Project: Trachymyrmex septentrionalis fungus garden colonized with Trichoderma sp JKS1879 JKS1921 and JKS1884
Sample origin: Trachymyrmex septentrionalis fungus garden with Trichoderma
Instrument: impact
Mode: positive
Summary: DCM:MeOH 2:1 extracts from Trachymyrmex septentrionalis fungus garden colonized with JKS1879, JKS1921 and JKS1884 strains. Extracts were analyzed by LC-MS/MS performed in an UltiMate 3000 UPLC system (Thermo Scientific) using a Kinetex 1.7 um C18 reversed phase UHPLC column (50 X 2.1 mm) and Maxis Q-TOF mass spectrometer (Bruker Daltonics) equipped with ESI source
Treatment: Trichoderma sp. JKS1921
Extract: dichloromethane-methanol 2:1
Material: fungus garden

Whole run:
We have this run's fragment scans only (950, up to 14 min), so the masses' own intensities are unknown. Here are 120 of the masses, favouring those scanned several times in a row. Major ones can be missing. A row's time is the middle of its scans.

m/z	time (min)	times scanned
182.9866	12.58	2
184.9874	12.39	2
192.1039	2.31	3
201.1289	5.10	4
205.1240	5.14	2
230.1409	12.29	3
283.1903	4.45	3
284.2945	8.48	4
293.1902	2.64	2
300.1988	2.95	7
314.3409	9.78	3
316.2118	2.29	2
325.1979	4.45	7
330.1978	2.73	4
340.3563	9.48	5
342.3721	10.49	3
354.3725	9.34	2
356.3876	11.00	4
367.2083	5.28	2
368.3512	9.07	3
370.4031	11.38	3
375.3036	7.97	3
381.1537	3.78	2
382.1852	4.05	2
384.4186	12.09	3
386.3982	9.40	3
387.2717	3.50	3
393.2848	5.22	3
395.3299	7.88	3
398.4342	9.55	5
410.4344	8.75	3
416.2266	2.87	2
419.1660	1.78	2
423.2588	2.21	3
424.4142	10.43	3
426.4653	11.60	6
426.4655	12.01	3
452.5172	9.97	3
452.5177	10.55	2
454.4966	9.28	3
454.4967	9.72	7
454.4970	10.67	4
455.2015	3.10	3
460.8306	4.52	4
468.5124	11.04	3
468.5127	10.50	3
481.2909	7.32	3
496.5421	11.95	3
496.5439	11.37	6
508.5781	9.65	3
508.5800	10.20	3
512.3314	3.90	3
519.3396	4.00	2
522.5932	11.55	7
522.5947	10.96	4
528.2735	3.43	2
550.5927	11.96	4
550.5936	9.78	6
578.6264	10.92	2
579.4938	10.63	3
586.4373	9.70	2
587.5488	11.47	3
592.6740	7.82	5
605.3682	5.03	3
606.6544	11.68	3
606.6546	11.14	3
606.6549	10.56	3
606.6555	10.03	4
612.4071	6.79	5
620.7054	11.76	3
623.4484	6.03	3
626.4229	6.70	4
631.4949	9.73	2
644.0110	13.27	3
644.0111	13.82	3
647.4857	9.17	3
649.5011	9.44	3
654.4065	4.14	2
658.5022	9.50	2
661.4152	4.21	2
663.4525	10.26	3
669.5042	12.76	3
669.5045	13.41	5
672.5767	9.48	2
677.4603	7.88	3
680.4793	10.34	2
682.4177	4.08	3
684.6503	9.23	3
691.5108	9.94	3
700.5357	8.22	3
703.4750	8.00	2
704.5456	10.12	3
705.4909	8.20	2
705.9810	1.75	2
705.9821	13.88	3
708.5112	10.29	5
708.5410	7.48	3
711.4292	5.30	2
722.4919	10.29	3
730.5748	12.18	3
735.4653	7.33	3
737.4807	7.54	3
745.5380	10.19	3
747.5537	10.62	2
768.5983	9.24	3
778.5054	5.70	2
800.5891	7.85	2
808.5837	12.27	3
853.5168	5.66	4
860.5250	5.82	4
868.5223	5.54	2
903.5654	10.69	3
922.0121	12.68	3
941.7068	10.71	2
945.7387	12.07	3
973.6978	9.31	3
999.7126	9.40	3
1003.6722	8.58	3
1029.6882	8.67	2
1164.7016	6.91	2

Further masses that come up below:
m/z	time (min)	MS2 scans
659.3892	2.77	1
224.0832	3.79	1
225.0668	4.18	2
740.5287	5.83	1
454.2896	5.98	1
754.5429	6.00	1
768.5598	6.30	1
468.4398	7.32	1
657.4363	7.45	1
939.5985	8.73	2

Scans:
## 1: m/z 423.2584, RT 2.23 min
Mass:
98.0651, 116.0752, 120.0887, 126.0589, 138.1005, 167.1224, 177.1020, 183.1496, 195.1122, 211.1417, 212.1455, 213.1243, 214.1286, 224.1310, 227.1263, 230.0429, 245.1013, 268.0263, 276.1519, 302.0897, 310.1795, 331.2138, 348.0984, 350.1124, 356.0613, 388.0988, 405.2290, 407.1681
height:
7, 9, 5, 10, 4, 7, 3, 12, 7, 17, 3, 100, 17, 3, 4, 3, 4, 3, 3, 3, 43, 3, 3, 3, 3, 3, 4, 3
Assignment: Ion C21H35N4O5+, likely [M+H]+ of C21H34N4O5; structure open. Confidence 0.96. Class: Polypeptides.
Ranked candidates for C21H34N4O5 [M+H]+:
- 0.10 CC(C)CC(N)C(=O)N1CCCC1C(=O)N1CCCC1C(=O)N1CCCC1C(=O)O (in silico)
- 0.09 CCC(C)C(N)C(=O)N1CCCC1C(=O)N1CCCC1C(=O)N1CCCC1C(=O)O (in silico)
- 0.81 not listed
Peak formulas, by exact mass:
- 183.1496 C10H19N2O+
- 211.1417 C6H19N4O4+
- 213.1243 C10H17N2O3+

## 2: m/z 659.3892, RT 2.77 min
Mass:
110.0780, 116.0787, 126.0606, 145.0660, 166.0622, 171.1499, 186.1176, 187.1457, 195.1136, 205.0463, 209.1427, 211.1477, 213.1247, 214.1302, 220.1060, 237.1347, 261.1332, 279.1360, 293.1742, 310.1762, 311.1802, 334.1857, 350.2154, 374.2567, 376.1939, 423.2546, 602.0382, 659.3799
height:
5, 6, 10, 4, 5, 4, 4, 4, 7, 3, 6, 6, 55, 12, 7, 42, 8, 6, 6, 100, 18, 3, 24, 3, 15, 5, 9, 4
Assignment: Tentatively CC(C)CC(NC(=O)C(Cc1cnc[nH]1)NC(=O)C(N)C(C)C)C(=O)N1CCCC1C(=O)N1CCCC1C(=O)N1CCCC1C(=O)O or a related isomer (C32H50N8O7, [M+H]+). Confidence 0.52. Class: Polypeptides.
Ranked candidates for C32H50N8O7 [M+H]+:
- 0.34 CC(C)CC(NC(=O)C(Cc1cnc[nH]1)NC(=O)C(N)C(C)C)C(=O)N1CCCC1C(=O)N1CCCC1C(=O)N1CCCC1C(=O)O
- 0.05 CCC(C)C(NC(=O)C(Cc1cnc[nH]1)NC(=O)C(N)C(C)C)C(=O)N1CCCC1C(=O)N1CCCC1C(=O)N1CCCC1C(=O)O (in silico)
- 0.61 not listed
Peak formulas, by exact mass:
- 166.0622 C7H8N3O2+
- 187.1457 C9H19N2O2+
- 195.1136 C10H15N2O2+
- 211.1477 C16H19+
- 213.1247 C10H17N2O3+
- 220.1060 C6H14N5O4+

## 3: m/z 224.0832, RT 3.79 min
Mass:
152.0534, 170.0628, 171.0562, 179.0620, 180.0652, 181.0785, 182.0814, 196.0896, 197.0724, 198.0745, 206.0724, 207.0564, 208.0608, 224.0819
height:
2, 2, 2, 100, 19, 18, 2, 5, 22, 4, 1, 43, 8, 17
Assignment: C13H9N3O, seen as [M+H]+; assigned to phenazine-1-carboxamide, NC(=O)c1cccc2nc3ccccc3nc12. Confidence 0.94. Class: Diazanaphthalenes.
Ranked candidates for C13H9N3O [M+H]+:
- 0.94 phenazine-1-carboxamide, NC(=O)c1cccc2nc3ccccc3nc12
- 0.06 not listed
Peak formulas, by exact mass:
- 179.0620 C12H7N2+ (loss of CH3NO)
- 196.0896 C12H10N3+ (loss of CO)
- 197.0724 C12H9N2O+ (loss of HCN)
- 207.0564 C13H7N2O+ (loss of NH3)
- 224.0819 precursor

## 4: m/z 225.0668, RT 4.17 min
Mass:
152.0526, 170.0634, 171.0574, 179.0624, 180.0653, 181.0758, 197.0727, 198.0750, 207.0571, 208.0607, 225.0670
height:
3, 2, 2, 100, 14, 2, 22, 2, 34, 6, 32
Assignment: phenazine-1-carboxylic acid, C13H8N2O2, [M+H]+, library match (level 2). SMILES O=C(O)c1cccc2nc3ccccc3nc12. Compound class: Organoheterocyclic compounds > Diazanaphthalenes.
Peak formulas, by exact mass:
- 171.0574 C10H7N2O+ (loss of C3H2O)
- 179.0624 C12H7N2+ (loss of CH2O2)
- 197.0727 C12H9N2O+ (loss of CO)
- 207.0571 C13H7N2O+ (loss of H2O)
- 225.0670 precursor

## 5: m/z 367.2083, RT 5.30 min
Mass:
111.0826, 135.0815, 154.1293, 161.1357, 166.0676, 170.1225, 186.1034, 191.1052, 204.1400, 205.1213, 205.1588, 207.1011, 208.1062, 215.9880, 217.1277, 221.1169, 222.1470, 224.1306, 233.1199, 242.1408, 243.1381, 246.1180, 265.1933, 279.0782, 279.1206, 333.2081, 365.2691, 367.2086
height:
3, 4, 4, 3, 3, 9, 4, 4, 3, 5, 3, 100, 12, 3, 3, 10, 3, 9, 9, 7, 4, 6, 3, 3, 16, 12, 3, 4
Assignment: Tentatively the lipid FA 18:2;O4 (C18H32O6, [M+Na]+). Confidence 0.51.
Peak formulas, by exact mass:
- 135.0815 C9H11O+
- 191.1052 C10H16NaO2+
- 205.1213 C11H18NaO2+
- 207.1011 C10H16NaO3+
- 221.1169 C11H18NaO3+
- 279.1206 C13H20NaO5+ (loss of C5H12O)
- 367.2086 precursor

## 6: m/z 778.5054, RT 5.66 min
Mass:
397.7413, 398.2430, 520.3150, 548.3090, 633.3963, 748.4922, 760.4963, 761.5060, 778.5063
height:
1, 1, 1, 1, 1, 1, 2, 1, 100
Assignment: Ion C37H69N7NaO9+, likely [M+Na]+ of C37H69N7O9; structure open. Confidence 0.81. Class: Polypeptides. Another ion of the same compound would help confirm this.
Peak formulas, by exact mass:
- 760.4963 C37H67N7NaO8+ (loss of H2O)
- 761.5060 C37H68N7NaO8+•
- 778.5063 precursor

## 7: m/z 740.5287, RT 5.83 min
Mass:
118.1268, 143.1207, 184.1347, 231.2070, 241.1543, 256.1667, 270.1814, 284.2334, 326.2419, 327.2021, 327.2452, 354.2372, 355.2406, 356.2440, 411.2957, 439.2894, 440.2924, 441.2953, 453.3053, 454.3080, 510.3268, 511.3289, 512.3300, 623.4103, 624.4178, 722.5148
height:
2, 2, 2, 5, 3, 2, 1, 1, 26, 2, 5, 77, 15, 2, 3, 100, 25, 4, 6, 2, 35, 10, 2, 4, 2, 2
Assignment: Tentatively Hypocrin NPDG B, CCCCCCCC(=O)NC(C)(C)C(=O)NCC(=O)NC(CC(C)C)C(=O)NC(C)(C)C(=O)NCC(=O)NC(C(=O)NC(CO)CC(C)C)C(C)C or a related isomer (C37H69N7O8, [M+H]+). Confidence 0.51. Class: Polypeptides.
Peak formulas, by exact mass:
- 231.2070 C12H27N2O2+
- 326.2419 C12H32N5O5+
- 354.2372 C13H32N5O6+
- 439.2894 C17H39N6O7+
- 453.3053 C18H41N6O7+
- 510.3268 C20H44N7O8+

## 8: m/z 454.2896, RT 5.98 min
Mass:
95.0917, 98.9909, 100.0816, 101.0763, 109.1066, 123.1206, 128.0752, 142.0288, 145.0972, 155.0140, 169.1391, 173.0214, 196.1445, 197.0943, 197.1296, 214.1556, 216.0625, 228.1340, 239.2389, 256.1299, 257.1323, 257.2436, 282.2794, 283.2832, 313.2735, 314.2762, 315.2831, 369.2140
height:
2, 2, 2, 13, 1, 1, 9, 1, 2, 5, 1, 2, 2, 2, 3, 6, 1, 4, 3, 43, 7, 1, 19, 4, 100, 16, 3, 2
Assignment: Level 3: LPE 16:0 | C21H44NO7P | [M+H]+.
Peak formulas, by exact mass:
- 282.2794 C18H36NO+
- 313.2735 C19H37O3+

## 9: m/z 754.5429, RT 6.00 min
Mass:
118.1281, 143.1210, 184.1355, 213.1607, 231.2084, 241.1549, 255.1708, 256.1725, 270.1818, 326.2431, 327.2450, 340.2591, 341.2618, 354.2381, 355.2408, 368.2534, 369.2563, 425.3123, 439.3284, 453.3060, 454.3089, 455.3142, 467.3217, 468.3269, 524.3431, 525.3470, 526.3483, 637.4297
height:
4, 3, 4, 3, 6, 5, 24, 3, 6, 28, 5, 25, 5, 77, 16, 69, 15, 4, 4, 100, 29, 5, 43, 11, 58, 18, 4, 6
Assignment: Tentatively CCCCCCCC(=O)NCC(=O)NC(C)C(=O)NC(CC(C)C)C(=O)NC(C)(C)C(=O)NC(C)C(=O)NC(C(=O)NC(CO)CC(C)C)C(C)CC or a related isomer (C38H71N7O8, [M+H]+). Confidence 0.52. Class: Polypeptides.
Peak formulas, by exact mass:
- 184.1355 C10H18NO2+
- 231.2084 C12H27N2O2+
- 241.1549 C12H21N2O3+
- 255.1708 C13H23N2O3+
- 270.1818 C13H24N3O3+
- 368.2534 C14H34N5O6+
- 453.3060 C18H41N6O7+
- 637.4297 C32H57N6O7+

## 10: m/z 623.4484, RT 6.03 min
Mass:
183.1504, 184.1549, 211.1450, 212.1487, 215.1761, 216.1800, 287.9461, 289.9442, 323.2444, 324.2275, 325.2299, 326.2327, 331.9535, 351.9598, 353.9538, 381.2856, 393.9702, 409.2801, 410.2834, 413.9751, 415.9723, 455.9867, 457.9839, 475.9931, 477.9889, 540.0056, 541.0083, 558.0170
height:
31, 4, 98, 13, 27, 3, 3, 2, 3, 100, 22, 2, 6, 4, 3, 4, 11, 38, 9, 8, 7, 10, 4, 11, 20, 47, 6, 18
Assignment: Tentatively CCC(C)C(NC(=O)C1CCCN1)C(=O)NC(CC(C)C)C(=O)NC(C)(C)C(=O)N1CCCC1C(=O)NC(CO)CC(C)C or a related isomer (C32H58N6O6, [M+H]+). Confidence 0.50.
Ranked candidates for C32H58N6O6 [M+H]+:
- 0.20 CCC(C)C(NC(=O)C1CCCN1)C(=O)NC(CC(C)C)C(=O)NC(C)(C)C(=O)N1CCCC1C(=O)NC(CO)CC(C)C
- 0.80 not listed
Peak formulas, by exact mass:
- 183.1504 C10H19N2O+
- 211.1450 C11H19N2O2+
- 215.1761 C11H23N2O2+

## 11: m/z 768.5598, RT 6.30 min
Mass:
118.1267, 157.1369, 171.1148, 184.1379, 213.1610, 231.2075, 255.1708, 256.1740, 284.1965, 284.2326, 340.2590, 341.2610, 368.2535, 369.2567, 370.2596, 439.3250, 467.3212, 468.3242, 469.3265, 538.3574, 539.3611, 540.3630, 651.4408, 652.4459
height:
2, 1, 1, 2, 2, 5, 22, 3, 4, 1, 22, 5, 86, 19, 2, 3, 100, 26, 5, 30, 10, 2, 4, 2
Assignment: Tentatively CCCCCCCC(=O)NCC(=O)NC(C)C(=O)NC(CC(C)C)C(=O)NC(C)(CC)C(=O)NC(C)C(=O)NC(C(=O)NC(CO)CC(C)C)C(C)CC or a related isomer (C39H73N7O8, [M+H]+). Confidence 0.52.
Ranked candidates for C39H73N7O8 [M+H]+:
- 0.35 CCCCCCCC(=O)NCC(=O)NC(C)C(=O)NC(CC(C)C)C(=O)NC(C)(CC)C(=O)NC(C)C(=O)NC(C(=O)NC(CO)CC(C)C)C(C)CC
- 0.05 CCCCCCCC(=O)NCC(=O)NC(C)C(=O)NC(CC(C)C)C(=O)NC(C)(CC)C(=O)NC(C)C(=O)NC(CC(C)C)C(=O)NC(CO)CC(C)C
- 0.60 not listed
Peak formulas, by exact mass:
- 231.2075 C12H27N2O2+
- 255.1708 C13H23N2O3+
- 467.3212 C19H43N6O7+
- 538.3574 C22H48N7O8+

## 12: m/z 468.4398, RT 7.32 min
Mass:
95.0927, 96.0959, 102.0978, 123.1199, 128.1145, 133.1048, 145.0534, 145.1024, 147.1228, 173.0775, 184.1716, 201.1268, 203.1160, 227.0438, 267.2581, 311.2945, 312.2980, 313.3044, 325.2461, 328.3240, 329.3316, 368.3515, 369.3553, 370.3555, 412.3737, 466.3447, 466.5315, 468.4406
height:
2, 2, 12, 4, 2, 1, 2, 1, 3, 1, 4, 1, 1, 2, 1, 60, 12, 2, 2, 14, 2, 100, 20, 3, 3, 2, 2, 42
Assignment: Tentatively CCCCCCCCCCCCCCCCCC(=O)OCCN1C(C)(C)CC(O)CC1(C)C or a related isomer (C29H57NO3, [M+H]+). Confidence 0.62. Class: Fatty Acyls.
Peak formulas, by exact mass:
- 184.1716 C11H22NO+
- 311.2945 C20H39O2+
- 328.3240 C20H42NO2+
- 368.3515 C23H46NO2+
- 468.4406 precursor

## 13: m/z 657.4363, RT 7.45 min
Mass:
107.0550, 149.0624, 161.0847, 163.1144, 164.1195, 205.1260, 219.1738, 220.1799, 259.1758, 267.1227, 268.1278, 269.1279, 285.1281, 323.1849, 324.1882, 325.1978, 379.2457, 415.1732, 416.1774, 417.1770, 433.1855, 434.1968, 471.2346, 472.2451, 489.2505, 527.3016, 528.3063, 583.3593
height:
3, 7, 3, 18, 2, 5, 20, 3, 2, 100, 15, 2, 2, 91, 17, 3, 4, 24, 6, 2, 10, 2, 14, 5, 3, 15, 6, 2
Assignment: Tentatively CC(C)(C)c1cc(CCC(=O)OCC(CO)(CO)COC(=O)CCc2cc(C(C)(C)C)c(O)c(C(C)(C)C)c2)cc(C(C)(C)C)c1O (C39H60O8, [M+H]+). Confidence 0.65. Class: Benzene and substituted derivatives.
Ranked candidates for C39H60O8 [M+H]+:
- 0.65 CC(C)(C)c1cc(CCC(=O)OCC(CO)(CO)COC(=O)CCc2cc(C(C)(C)C)c(O)c(C(C)(C)C)c2)cc(C(C)(C)C)c1O
- 0.07 CC(C)(C)c1cc(CCC(=O)OCC(C)(COC(=O)CCc2cc(C(C)(C)C)c(O)c(C(C)(C)C)c2)C(O)O)cc(C(C)(C)C)c1O
- 0.28 not listed
Peak formulas, by exact mass:
- 267.1227 C14H19O5+
- 323.1849 C18H27O5+
- 433.1855 C23H29O8+
- 527.3016 C31H43O7+

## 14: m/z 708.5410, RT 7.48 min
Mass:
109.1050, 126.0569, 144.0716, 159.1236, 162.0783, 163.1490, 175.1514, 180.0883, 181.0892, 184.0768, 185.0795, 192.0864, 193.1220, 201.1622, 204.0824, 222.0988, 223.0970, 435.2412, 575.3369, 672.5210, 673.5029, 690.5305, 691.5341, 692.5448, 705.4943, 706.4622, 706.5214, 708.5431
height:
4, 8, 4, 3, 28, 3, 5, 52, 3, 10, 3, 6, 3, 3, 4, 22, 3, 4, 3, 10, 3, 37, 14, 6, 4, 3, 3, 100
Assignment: Tentatively Bacteriohopanetetrol carbapseudopentose ether, CC(CCC(O)C(O)C(O)COC1C(N)C(O)C(O)C1(O)CO)C1CCC2(C)C1CCC1(C)C2CCC2C3(C)CCCC(C)(C)C3CCC21C (C41H73NO8, [M+H]+). Confidence 0.56. Class: Prenol lipids.
Ranked candidates for C41H73NO8 [M+H]+:
- 0.56 Bacteriohopanetetrol carbapseudopentose ether, CC(CCC(O)C(O)C(O)COC1C(N)C(O)C(O)C1(O)CO)C1CCC2(C)C1CCC1(C)C2CCC2C3(C)CCCC(C)(C)C3CCC21C
- 0.05 Bacteriohopanetetrol glucosamine, CC(CCC(O)C(O)C(O)COC1OC(CO)C(O)C(O)C1N)C1CCC2(C)C1CCC1(C)C2CCC2C3(C)CCCC(C)(C)C3CCC21C
- 0.39 not listed
Peak formulas, by exact mass:
- 126.0569 C6H8NO2+
- 163.1490 C12H19+
- 180.0883 C6H14NO5+
- 184.0768 C12H10NO+
- 192.0864 C7H14NO5+
- 193.1220 C12H17O2+
- 204.0824 C15H10N+
- 222.0988 C8H16NO6+
- 223.0970 C12H15O4+
- 672.5210 C41H70NO6+ (loss of 2 H2O)
- 673.5029 C41H69O7+ (loss of H2O + NH3)
- 690.5305 C41H72NO7+ (loss of H2O)
- 708.5431 precursor

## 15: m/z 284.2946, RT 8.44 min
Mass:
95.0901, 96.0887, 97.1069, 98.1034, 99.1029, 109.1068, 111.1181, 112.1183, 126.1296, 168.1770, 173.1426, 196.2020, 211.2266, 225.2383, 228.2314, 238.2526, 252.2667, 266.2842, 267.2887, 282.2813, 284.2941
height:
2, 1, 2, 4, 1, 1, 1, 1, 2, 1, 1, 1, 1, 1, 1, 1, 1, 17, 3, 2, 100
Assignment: Ion C18H38NO+, likely [M+H]+ of C18H37NO; structure open. Confidence 0.95.
Ranked candidates for C18H37NO [M+H]+:
- 0.32 N-octadecylidenehydroxylamine, CCCCCCCCCCCCCCCCCC=NO
- 0.13 N-octadecan-2-ylidenehydroxylamine, CCCCCCCCCCCCCCCCC(C)=NO
- 0.55 not listed
Peak formulas, by exact mass:
- 126.1296 C8H16N+
- 168.1770 C11H22N+
- 238.2526 C16H32N+ (loss of C2H6O)
- 266.2842 C18H36N+ (loss of H2O)
- 284.2941 precursor

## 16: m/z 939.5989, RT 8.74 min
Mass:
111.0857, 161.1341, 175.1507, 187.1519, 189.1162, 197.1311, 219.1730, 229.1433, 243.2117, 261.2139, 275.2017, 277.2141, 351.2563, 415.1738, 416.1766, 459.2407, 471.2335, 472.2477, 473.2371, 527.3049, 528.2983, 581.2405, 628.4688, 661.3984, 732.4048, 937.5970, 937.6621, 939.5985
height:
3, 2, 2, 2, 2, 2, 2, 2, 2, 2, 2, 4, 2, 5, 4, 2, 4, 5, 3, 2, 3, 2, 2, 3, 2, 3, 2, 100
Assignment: Tentatively CC(C)(C)c1cc(CCC(=O)OCC(CO)(COC(=O)CCc2cc(C(C)(C)C)c(O)c(C(C)(C)C)c2)COC(=O)CCc2cc(C(C)(C)C)c(O)c(C(C)(C)C)c2)cc(C(C)(C)C)c1O (C56H84O10, [M+Na]+). Another ion of the same compound would help confirm this. Confidence 0.58.
Peak formulas, by exact mass:
- 161.1341 C12H17+
- 219.1730 C13H24NaO+
- 243.2117 C18H27+
- 277.2141 C16H30NaO2+
- 351.2563 C21H35O4+
- 528.2983 C27H44O10+•
- 939.5985 precursor

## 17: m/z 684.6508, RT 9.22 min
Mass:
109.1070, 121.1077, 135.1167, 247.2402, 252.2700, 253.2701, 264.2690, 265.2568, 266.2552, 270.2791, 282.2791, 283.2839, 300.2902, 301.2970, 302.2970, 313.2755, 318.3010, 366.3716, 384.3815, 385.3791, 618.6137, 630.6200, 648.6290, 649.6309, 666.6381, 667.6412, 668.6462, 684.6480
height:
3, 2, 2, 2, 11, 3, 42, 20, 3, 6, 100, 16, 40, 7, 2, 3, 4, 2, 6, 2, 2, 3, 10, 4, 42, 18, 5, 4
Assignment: Tentatively the lipid Cer 42:0;O4 (C42H85NO5, [M+H]+). Confidence 0.53.
Peak formulas, by exact mass:
- 252.2700 C17H34N+
- 264.2690 C18H34N+
- 270.2791 C17H36NO+
- 282.2791 C18H36NO+
- 300.2902 C18H38NO2+
- 648.6290 C42H82NO3+ (loss of 2 H2O)
- 666.6381 C42H84NO4+ (loss of H2O)
- 684.6480 precursor

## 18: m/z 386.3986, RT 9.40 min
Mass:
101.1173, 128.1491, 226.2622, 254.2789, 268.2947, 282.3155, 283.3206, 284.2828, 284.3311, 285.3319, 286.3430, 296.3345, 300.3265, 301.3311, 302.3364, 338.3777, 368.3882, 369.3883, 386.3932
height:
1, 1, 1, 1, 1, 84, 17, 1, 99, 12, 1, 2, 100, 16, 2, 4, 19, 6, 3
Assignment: Ion C24H52NO2+, likely [M+H]+ of C24H51NO2; structure open. Confidence 0.72.
Peak formulas, by exact mass:
- 282.3155 C19H40N+
- 284.3311 C19H42N+
- 300.3265 C19H42NO+ (loss of C5H10O)
- 338.3777 C23H48N+ (loss of CH4O2)
- 368.3882 C24H50NO+ (loss of H2O)

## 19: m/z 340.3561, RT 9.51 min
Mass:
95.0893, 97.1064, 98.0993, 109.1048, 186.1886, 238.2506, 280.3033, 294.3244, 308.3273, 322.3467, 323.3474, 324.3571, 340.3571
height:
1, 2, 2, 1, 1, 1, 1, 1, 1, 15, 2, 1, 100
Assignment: Ion C22H46NO+, likely [M+H]+ of C22H45NO; structure open. Confidence 0.91.
Ranked candidates for C22H45NO [M+H]+:
- 0.28 2-[[(Z)-icos-11-enyl]amino]ethanol, CCCCCCCCC=CCCCCCCCCCCNCCO
- 0.06 3-(nonadec-1-enylamino)propan-1-ol, CCCCCCCCCCCCCCCCCC=CNCCCO
- 0.03 CCCCCCCCCCCCCCCCC1CCC(O)C(C)N1 (in silico)
- 0.63 not listed
Peak formulas, by exact mass:
- 322.3467 C22H44N+ (loss of H2O)
- 340.3571 precursor

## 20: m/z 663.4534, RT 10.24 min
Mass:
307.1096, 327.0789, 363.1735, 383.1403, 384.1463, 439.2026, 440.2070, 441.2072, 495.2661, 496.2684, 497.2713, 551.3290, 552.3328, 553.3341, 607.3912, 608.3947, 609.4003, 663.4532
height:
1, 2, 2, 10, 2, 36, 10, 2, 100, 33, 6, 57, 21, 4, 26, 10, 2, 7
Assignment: [M+H]+, C42H63O4P, CC(C)(C)c1ccc(OP(=O)(Oc2ccc(C(C)(C)C)cc2C(C)(C)C)Oc2ccc(C(C)(C)C)cc2C(C)(C)C)c(C(C)(C)C)c1, Tris(2,4-di-tert-butylphenyl)phosphate [level 2]. Class: Organic phosphoric acids and derivatives.
Peak formulas, by exact mass:
- 327.0789 C18H16O4P+
- 383.1403 C22H24O4P+
- 439.2026 C26H32O4P+
- 495.2661 C30H40O4P+
- 551.3290 C34H48O4P+
- 607.3912 C38H56O4P+ (loss of C4H8)
- 663.4532 precursor

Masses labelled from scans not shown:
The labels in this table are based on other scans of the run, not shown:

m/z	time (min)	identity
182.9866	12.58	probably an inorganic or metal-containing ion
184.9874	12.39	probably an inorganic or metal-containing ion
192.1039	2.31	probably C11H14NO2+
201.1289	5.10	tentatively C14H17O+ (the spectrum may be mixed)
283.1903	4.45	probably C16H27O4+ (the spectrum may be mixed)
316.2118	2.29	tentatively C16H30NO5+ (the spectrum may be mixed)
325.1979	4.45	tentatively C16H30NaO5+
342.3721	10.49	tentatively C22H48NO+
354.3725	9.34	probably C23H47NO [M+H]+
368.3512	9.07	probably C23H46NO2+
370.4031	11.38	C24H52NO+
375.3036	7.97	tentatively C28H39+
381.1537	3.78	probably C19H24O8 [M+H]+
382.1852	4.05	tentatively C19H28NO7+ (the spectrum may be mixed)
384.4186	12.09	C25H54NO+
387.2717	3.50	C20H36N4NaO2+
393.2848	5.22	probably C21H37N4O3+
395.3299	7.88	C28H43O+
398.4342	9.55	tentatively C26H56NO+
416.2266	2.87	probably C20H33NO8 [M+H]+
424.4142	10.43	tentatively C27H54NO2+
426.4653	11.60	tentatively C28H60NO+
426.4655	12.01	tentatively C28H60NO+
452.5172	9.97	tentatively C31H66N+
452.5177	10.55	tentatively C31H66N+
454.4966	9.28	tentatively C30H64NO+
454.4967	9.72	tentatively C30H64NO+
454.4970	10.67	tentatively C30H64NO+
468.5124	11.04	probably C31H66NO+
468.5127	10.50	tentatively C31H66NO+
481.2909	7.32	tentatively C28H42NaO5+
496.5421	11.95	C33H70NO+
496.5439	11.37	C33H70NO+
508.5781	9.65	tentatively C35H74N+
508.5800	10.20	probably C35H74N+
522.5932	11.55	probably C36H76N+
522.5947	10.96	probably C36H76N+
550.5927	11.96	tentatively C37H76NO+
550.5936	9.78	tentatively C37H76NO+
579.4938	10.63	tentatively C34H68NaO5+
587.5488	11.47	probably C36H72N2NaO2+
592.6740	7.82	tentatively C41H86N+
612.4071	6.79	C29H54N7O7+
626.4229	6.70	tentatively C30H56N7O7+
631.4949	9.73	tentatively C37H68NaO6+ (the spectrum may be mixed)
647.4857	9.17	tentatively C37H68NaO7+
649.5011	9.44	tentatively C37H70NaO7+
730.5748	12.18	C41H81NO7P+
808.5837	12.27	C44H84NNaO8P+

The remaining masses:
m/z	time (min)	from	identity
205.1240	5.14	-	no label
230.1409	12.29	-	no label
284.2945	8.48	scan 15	probably C18H37NO [M+H]+
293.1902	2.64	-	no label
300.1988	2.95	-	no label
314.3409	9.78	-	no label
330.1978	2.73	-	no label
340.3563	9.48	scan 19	probably C22H45NO [M+H]+
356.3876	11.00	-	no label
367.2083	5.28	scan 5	tentatively FA 18:2;O4, C18H32O6 [M+Na]+
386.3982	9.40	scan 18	probably C24H51NO2 [M+H]+
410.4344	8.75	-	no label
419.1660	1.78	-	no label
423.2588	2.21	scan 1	probably C21H34N4O5 [M+H]+
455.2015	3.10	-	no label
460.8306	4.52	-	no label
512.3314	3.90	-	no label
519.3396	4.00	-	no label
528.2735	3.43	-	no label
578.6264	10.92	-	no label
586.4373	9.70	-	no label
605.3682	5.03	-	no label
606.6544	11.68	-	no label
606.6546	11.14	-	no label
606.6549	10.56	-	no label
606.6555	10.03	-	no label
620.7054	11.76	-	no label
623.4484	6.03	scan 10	tentatively CCC(C)C(NC(=O)C1CCCN1)C(=O)NC(CC(C)C)C(=O)NC(C)(C)C(=O)N1CCCC1C(=O)NC(CO)CC(C)C or an isomer, C32H58N6O6 [M+H]+
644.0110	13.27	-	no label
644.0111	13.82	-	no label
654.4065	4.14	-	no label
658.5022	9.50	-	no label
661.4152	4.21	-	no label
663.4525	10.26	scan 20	putatively Tris(2,4-di-tert-butylphenyl)phosphate, C42H63O4P [M+H]+, usually a lab contaminant
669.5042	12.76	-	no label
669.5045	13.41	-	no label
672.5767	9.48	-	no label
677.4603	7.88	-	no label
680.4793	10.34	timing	probably [M+NH4]+ of the molecule that gives 663.4525 (putatively Tris(2,4-di-tert-butylphenyl)phosphate), usually a lab contaminant
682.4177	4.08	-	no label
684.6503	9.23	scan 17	tentatively Cer 42:0;O4, C42H85NO5 [M+H]+
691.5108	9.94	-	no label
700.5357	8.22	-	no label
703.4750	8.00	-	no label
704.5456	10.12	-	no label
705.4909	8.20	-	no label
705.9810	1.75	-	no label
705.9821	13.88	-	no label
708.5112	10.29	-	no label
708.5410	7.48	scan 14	tentatively Bacteriohopanetetrol carbapseudopentose ether, C41H73NO8 [M+H]+
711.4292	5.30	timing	probably [2M+Na]+ of the molecule that gives 367.2083 (tentatively FA 18:2;O4)
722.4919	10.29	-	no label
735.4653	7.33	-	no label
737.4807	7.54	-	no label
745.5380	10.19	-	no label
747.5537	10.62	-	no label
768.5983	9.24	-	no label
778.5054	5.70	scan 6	probably C37H69N7O9 [M+Na]+
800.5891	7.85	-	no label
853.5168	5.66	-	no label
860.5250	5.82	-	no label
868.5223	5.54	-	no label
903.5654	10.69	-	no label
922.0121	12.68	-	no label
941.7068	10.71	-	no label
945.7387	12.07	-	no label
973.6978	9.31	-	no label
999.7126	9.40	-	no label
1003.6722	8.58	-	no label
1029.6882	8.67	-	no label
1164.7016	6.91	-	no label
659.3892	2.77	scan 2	tentatively CC(C)CC(NC(=O)C(Cc1cnc[nH]1)NC(=O)C(N)C(C)C)C(=O)N1CCCC1C(=O)N1CCCC1C(=O)N1CCCC1C(=O)O or an isomer, C32H50N8O7 [M+H]+
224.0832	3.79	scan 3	phenazine-1-carboxamide, C13H9N3O [M+H]+
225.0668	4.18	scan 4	putatively phenazine-1-carboxylic acid, C13H8N2O2 [M+H]+
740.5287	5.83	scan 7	tentatively Hypocrin NPDG B or an isomer, C37H69N7O8 [M+H]+
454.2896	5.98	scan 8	LPE 16:0, C21H44NO7P [M+H]+
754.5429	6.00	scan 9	tentatively CCCCCCCC(=O)NCC(=O)NC(C)C(=O)NC(CC(C)C)C(=O)NC(C)(C)C(=O)NC(C)C(=O)NC(C(=O)NC(CO)CC(C)C)C(C)CC or an isomer, C38H71N7O8 [M+H]+
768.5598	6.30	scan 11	tentatively CCCCCCCC(=O)NCC(=O)NC(C)C(=O)NC(CC(C)C)C(=O)NC(C)(CC)C(=O)NC(C)C(=O)NC(C(=O)NC(CO)CC(C)C)C(C)CC or an isomer, C39H73N7O8 [M+H]+
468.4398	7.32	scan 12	tentatively CCCCCCCCCCCCCCCCCC(=O)OCCN1C(C)(C)CC(O)CC1(C)C or an isomer, C29H57NO3 [M+H]+, usually a lab contaminant
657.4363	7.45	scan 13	tentatively CC(C)(C)c1cc(CCC(=O)OCC(CO)(CO)COC(=O)CCc2cc(C(C)(C)C)c(O)c(C(C)(C)C)c2)cc(C(C)(C)C)c1O, C39H60O8 [M+H]+, usually a lab contaminant
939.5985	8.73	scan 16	tentatively CC(C)(C)c1cc(CCC(=O)OCC(CO)(COC(=O)CCc2cc(C(C)(C)C)c(O)c(C(C)(C)C)c2)COC(=O)CCc2cc(C(C)(C)C)c(O)c(C(C)(C)C)c2)cc(C(C)(C)C)c1O, C56H84O10 [M+Na]+, usually a lab contaminant

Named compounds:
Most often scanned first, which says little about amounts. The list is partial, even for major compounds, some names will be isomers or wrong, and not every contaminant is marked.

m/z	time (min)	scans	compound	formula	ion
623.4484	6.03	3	tentatively CCC(C)C(NC(=O)C1CCCN1)C(=O)NC(CC(C)C)C(=O)NC(C)(C)C(=O)N1CCCC1C(=O)NC(CO)CC(C)C or an isomer	C32H58N6O6	[M+H]+
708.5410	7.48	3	tentatively Bacteriohopanetetrol carbapseudopentose ether	C41H73NO8	[M+H]+
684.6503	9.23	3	tentatively Cer 42:0;O4	C42H85NO5	[M+H]+
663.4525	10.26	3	putatively Tris(2,4-di-tert-butylphenyl)phosphate, usually a lab contaminant	C42H63O4P	[M+H]+
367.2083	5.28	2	tentatively FA 18:2;O4	C18H32O6	[M+Na]+
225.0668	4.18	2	putatively phenazine-1-carboxylic acid	C13H8N2O2	[M+H]+
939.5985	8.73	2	tentatively CC(C)(C)c1cc(CCC(=O)OCC(CO)(COC(=O)CCc2cc(C(C)(C)C)c(O)c(C(C)(C)C)c2)COC(=O)CCc2cc(C(C)(C)C)c(O)c(C(C)(C)C)c2)cc(C(C)(C)C)c1O, usually a lab contaminant	C56H84O10	[M+Na]+
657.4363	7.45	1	tentatively CC(C)(C)c1cc(CCC(=O)OCC(CO)(CO)COC(=O)CCc2cc(C(C)(C)C)c(O)c(C(C)(C)C)c2)cc(C(C)(C)C)c1O, usually a lab contaminant	C39H60O8	[M+H]+
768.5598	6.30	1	tentatively CCCCCCCC(=O)NCC(=O)NC(C)C(=O)NC(CC(C)C)C(=O)NC(C)(CC)C(=O)NC(C)C(=O)NC(C(=O)NC(CO)CC(C)C)C(C)CC or an isomer	C39H73N7O8	[M+H]+
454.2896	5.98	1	LPE 16:0	C21H44NO7P	[M+H]+
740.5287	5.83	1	tentatively Hypocrin NPDG B or an isomer	C37H69N7O8	[M+H]+
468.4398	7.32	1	tentatively CCCCCCCCCCCCCCCCCC(=O)OCCN1C(C)(C)CC(O)CC1(C)C or an isomer, usually a lab contaminant	C29H57NO3	[M+H]+
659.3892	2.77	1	tentatively CC(C)CC(NC(=O)C(Cc1cnc[nH]1)NC(=O)C(N)C(C)C)C(=O)N1CCCC1C(=O)N1CCCC1C(=O)N1CCCC1C(=O)O or an isomer	C32H50N8O7	[M+H]+
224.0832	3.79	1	phenazine-1-carboxamide	C13H9N3O	[M+H]+
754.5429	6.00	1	tentatively CCCCCCCC(=O)NCC(=O)NC(C)C(=O)NC(CC(C)C)C(=O)NC(C)(C)C(=O)NC(C)C(=O)NC(C(=O)NC(CO)CC(C)C)C(C)CC or an isomer	C38H71N7O8	[M+H]+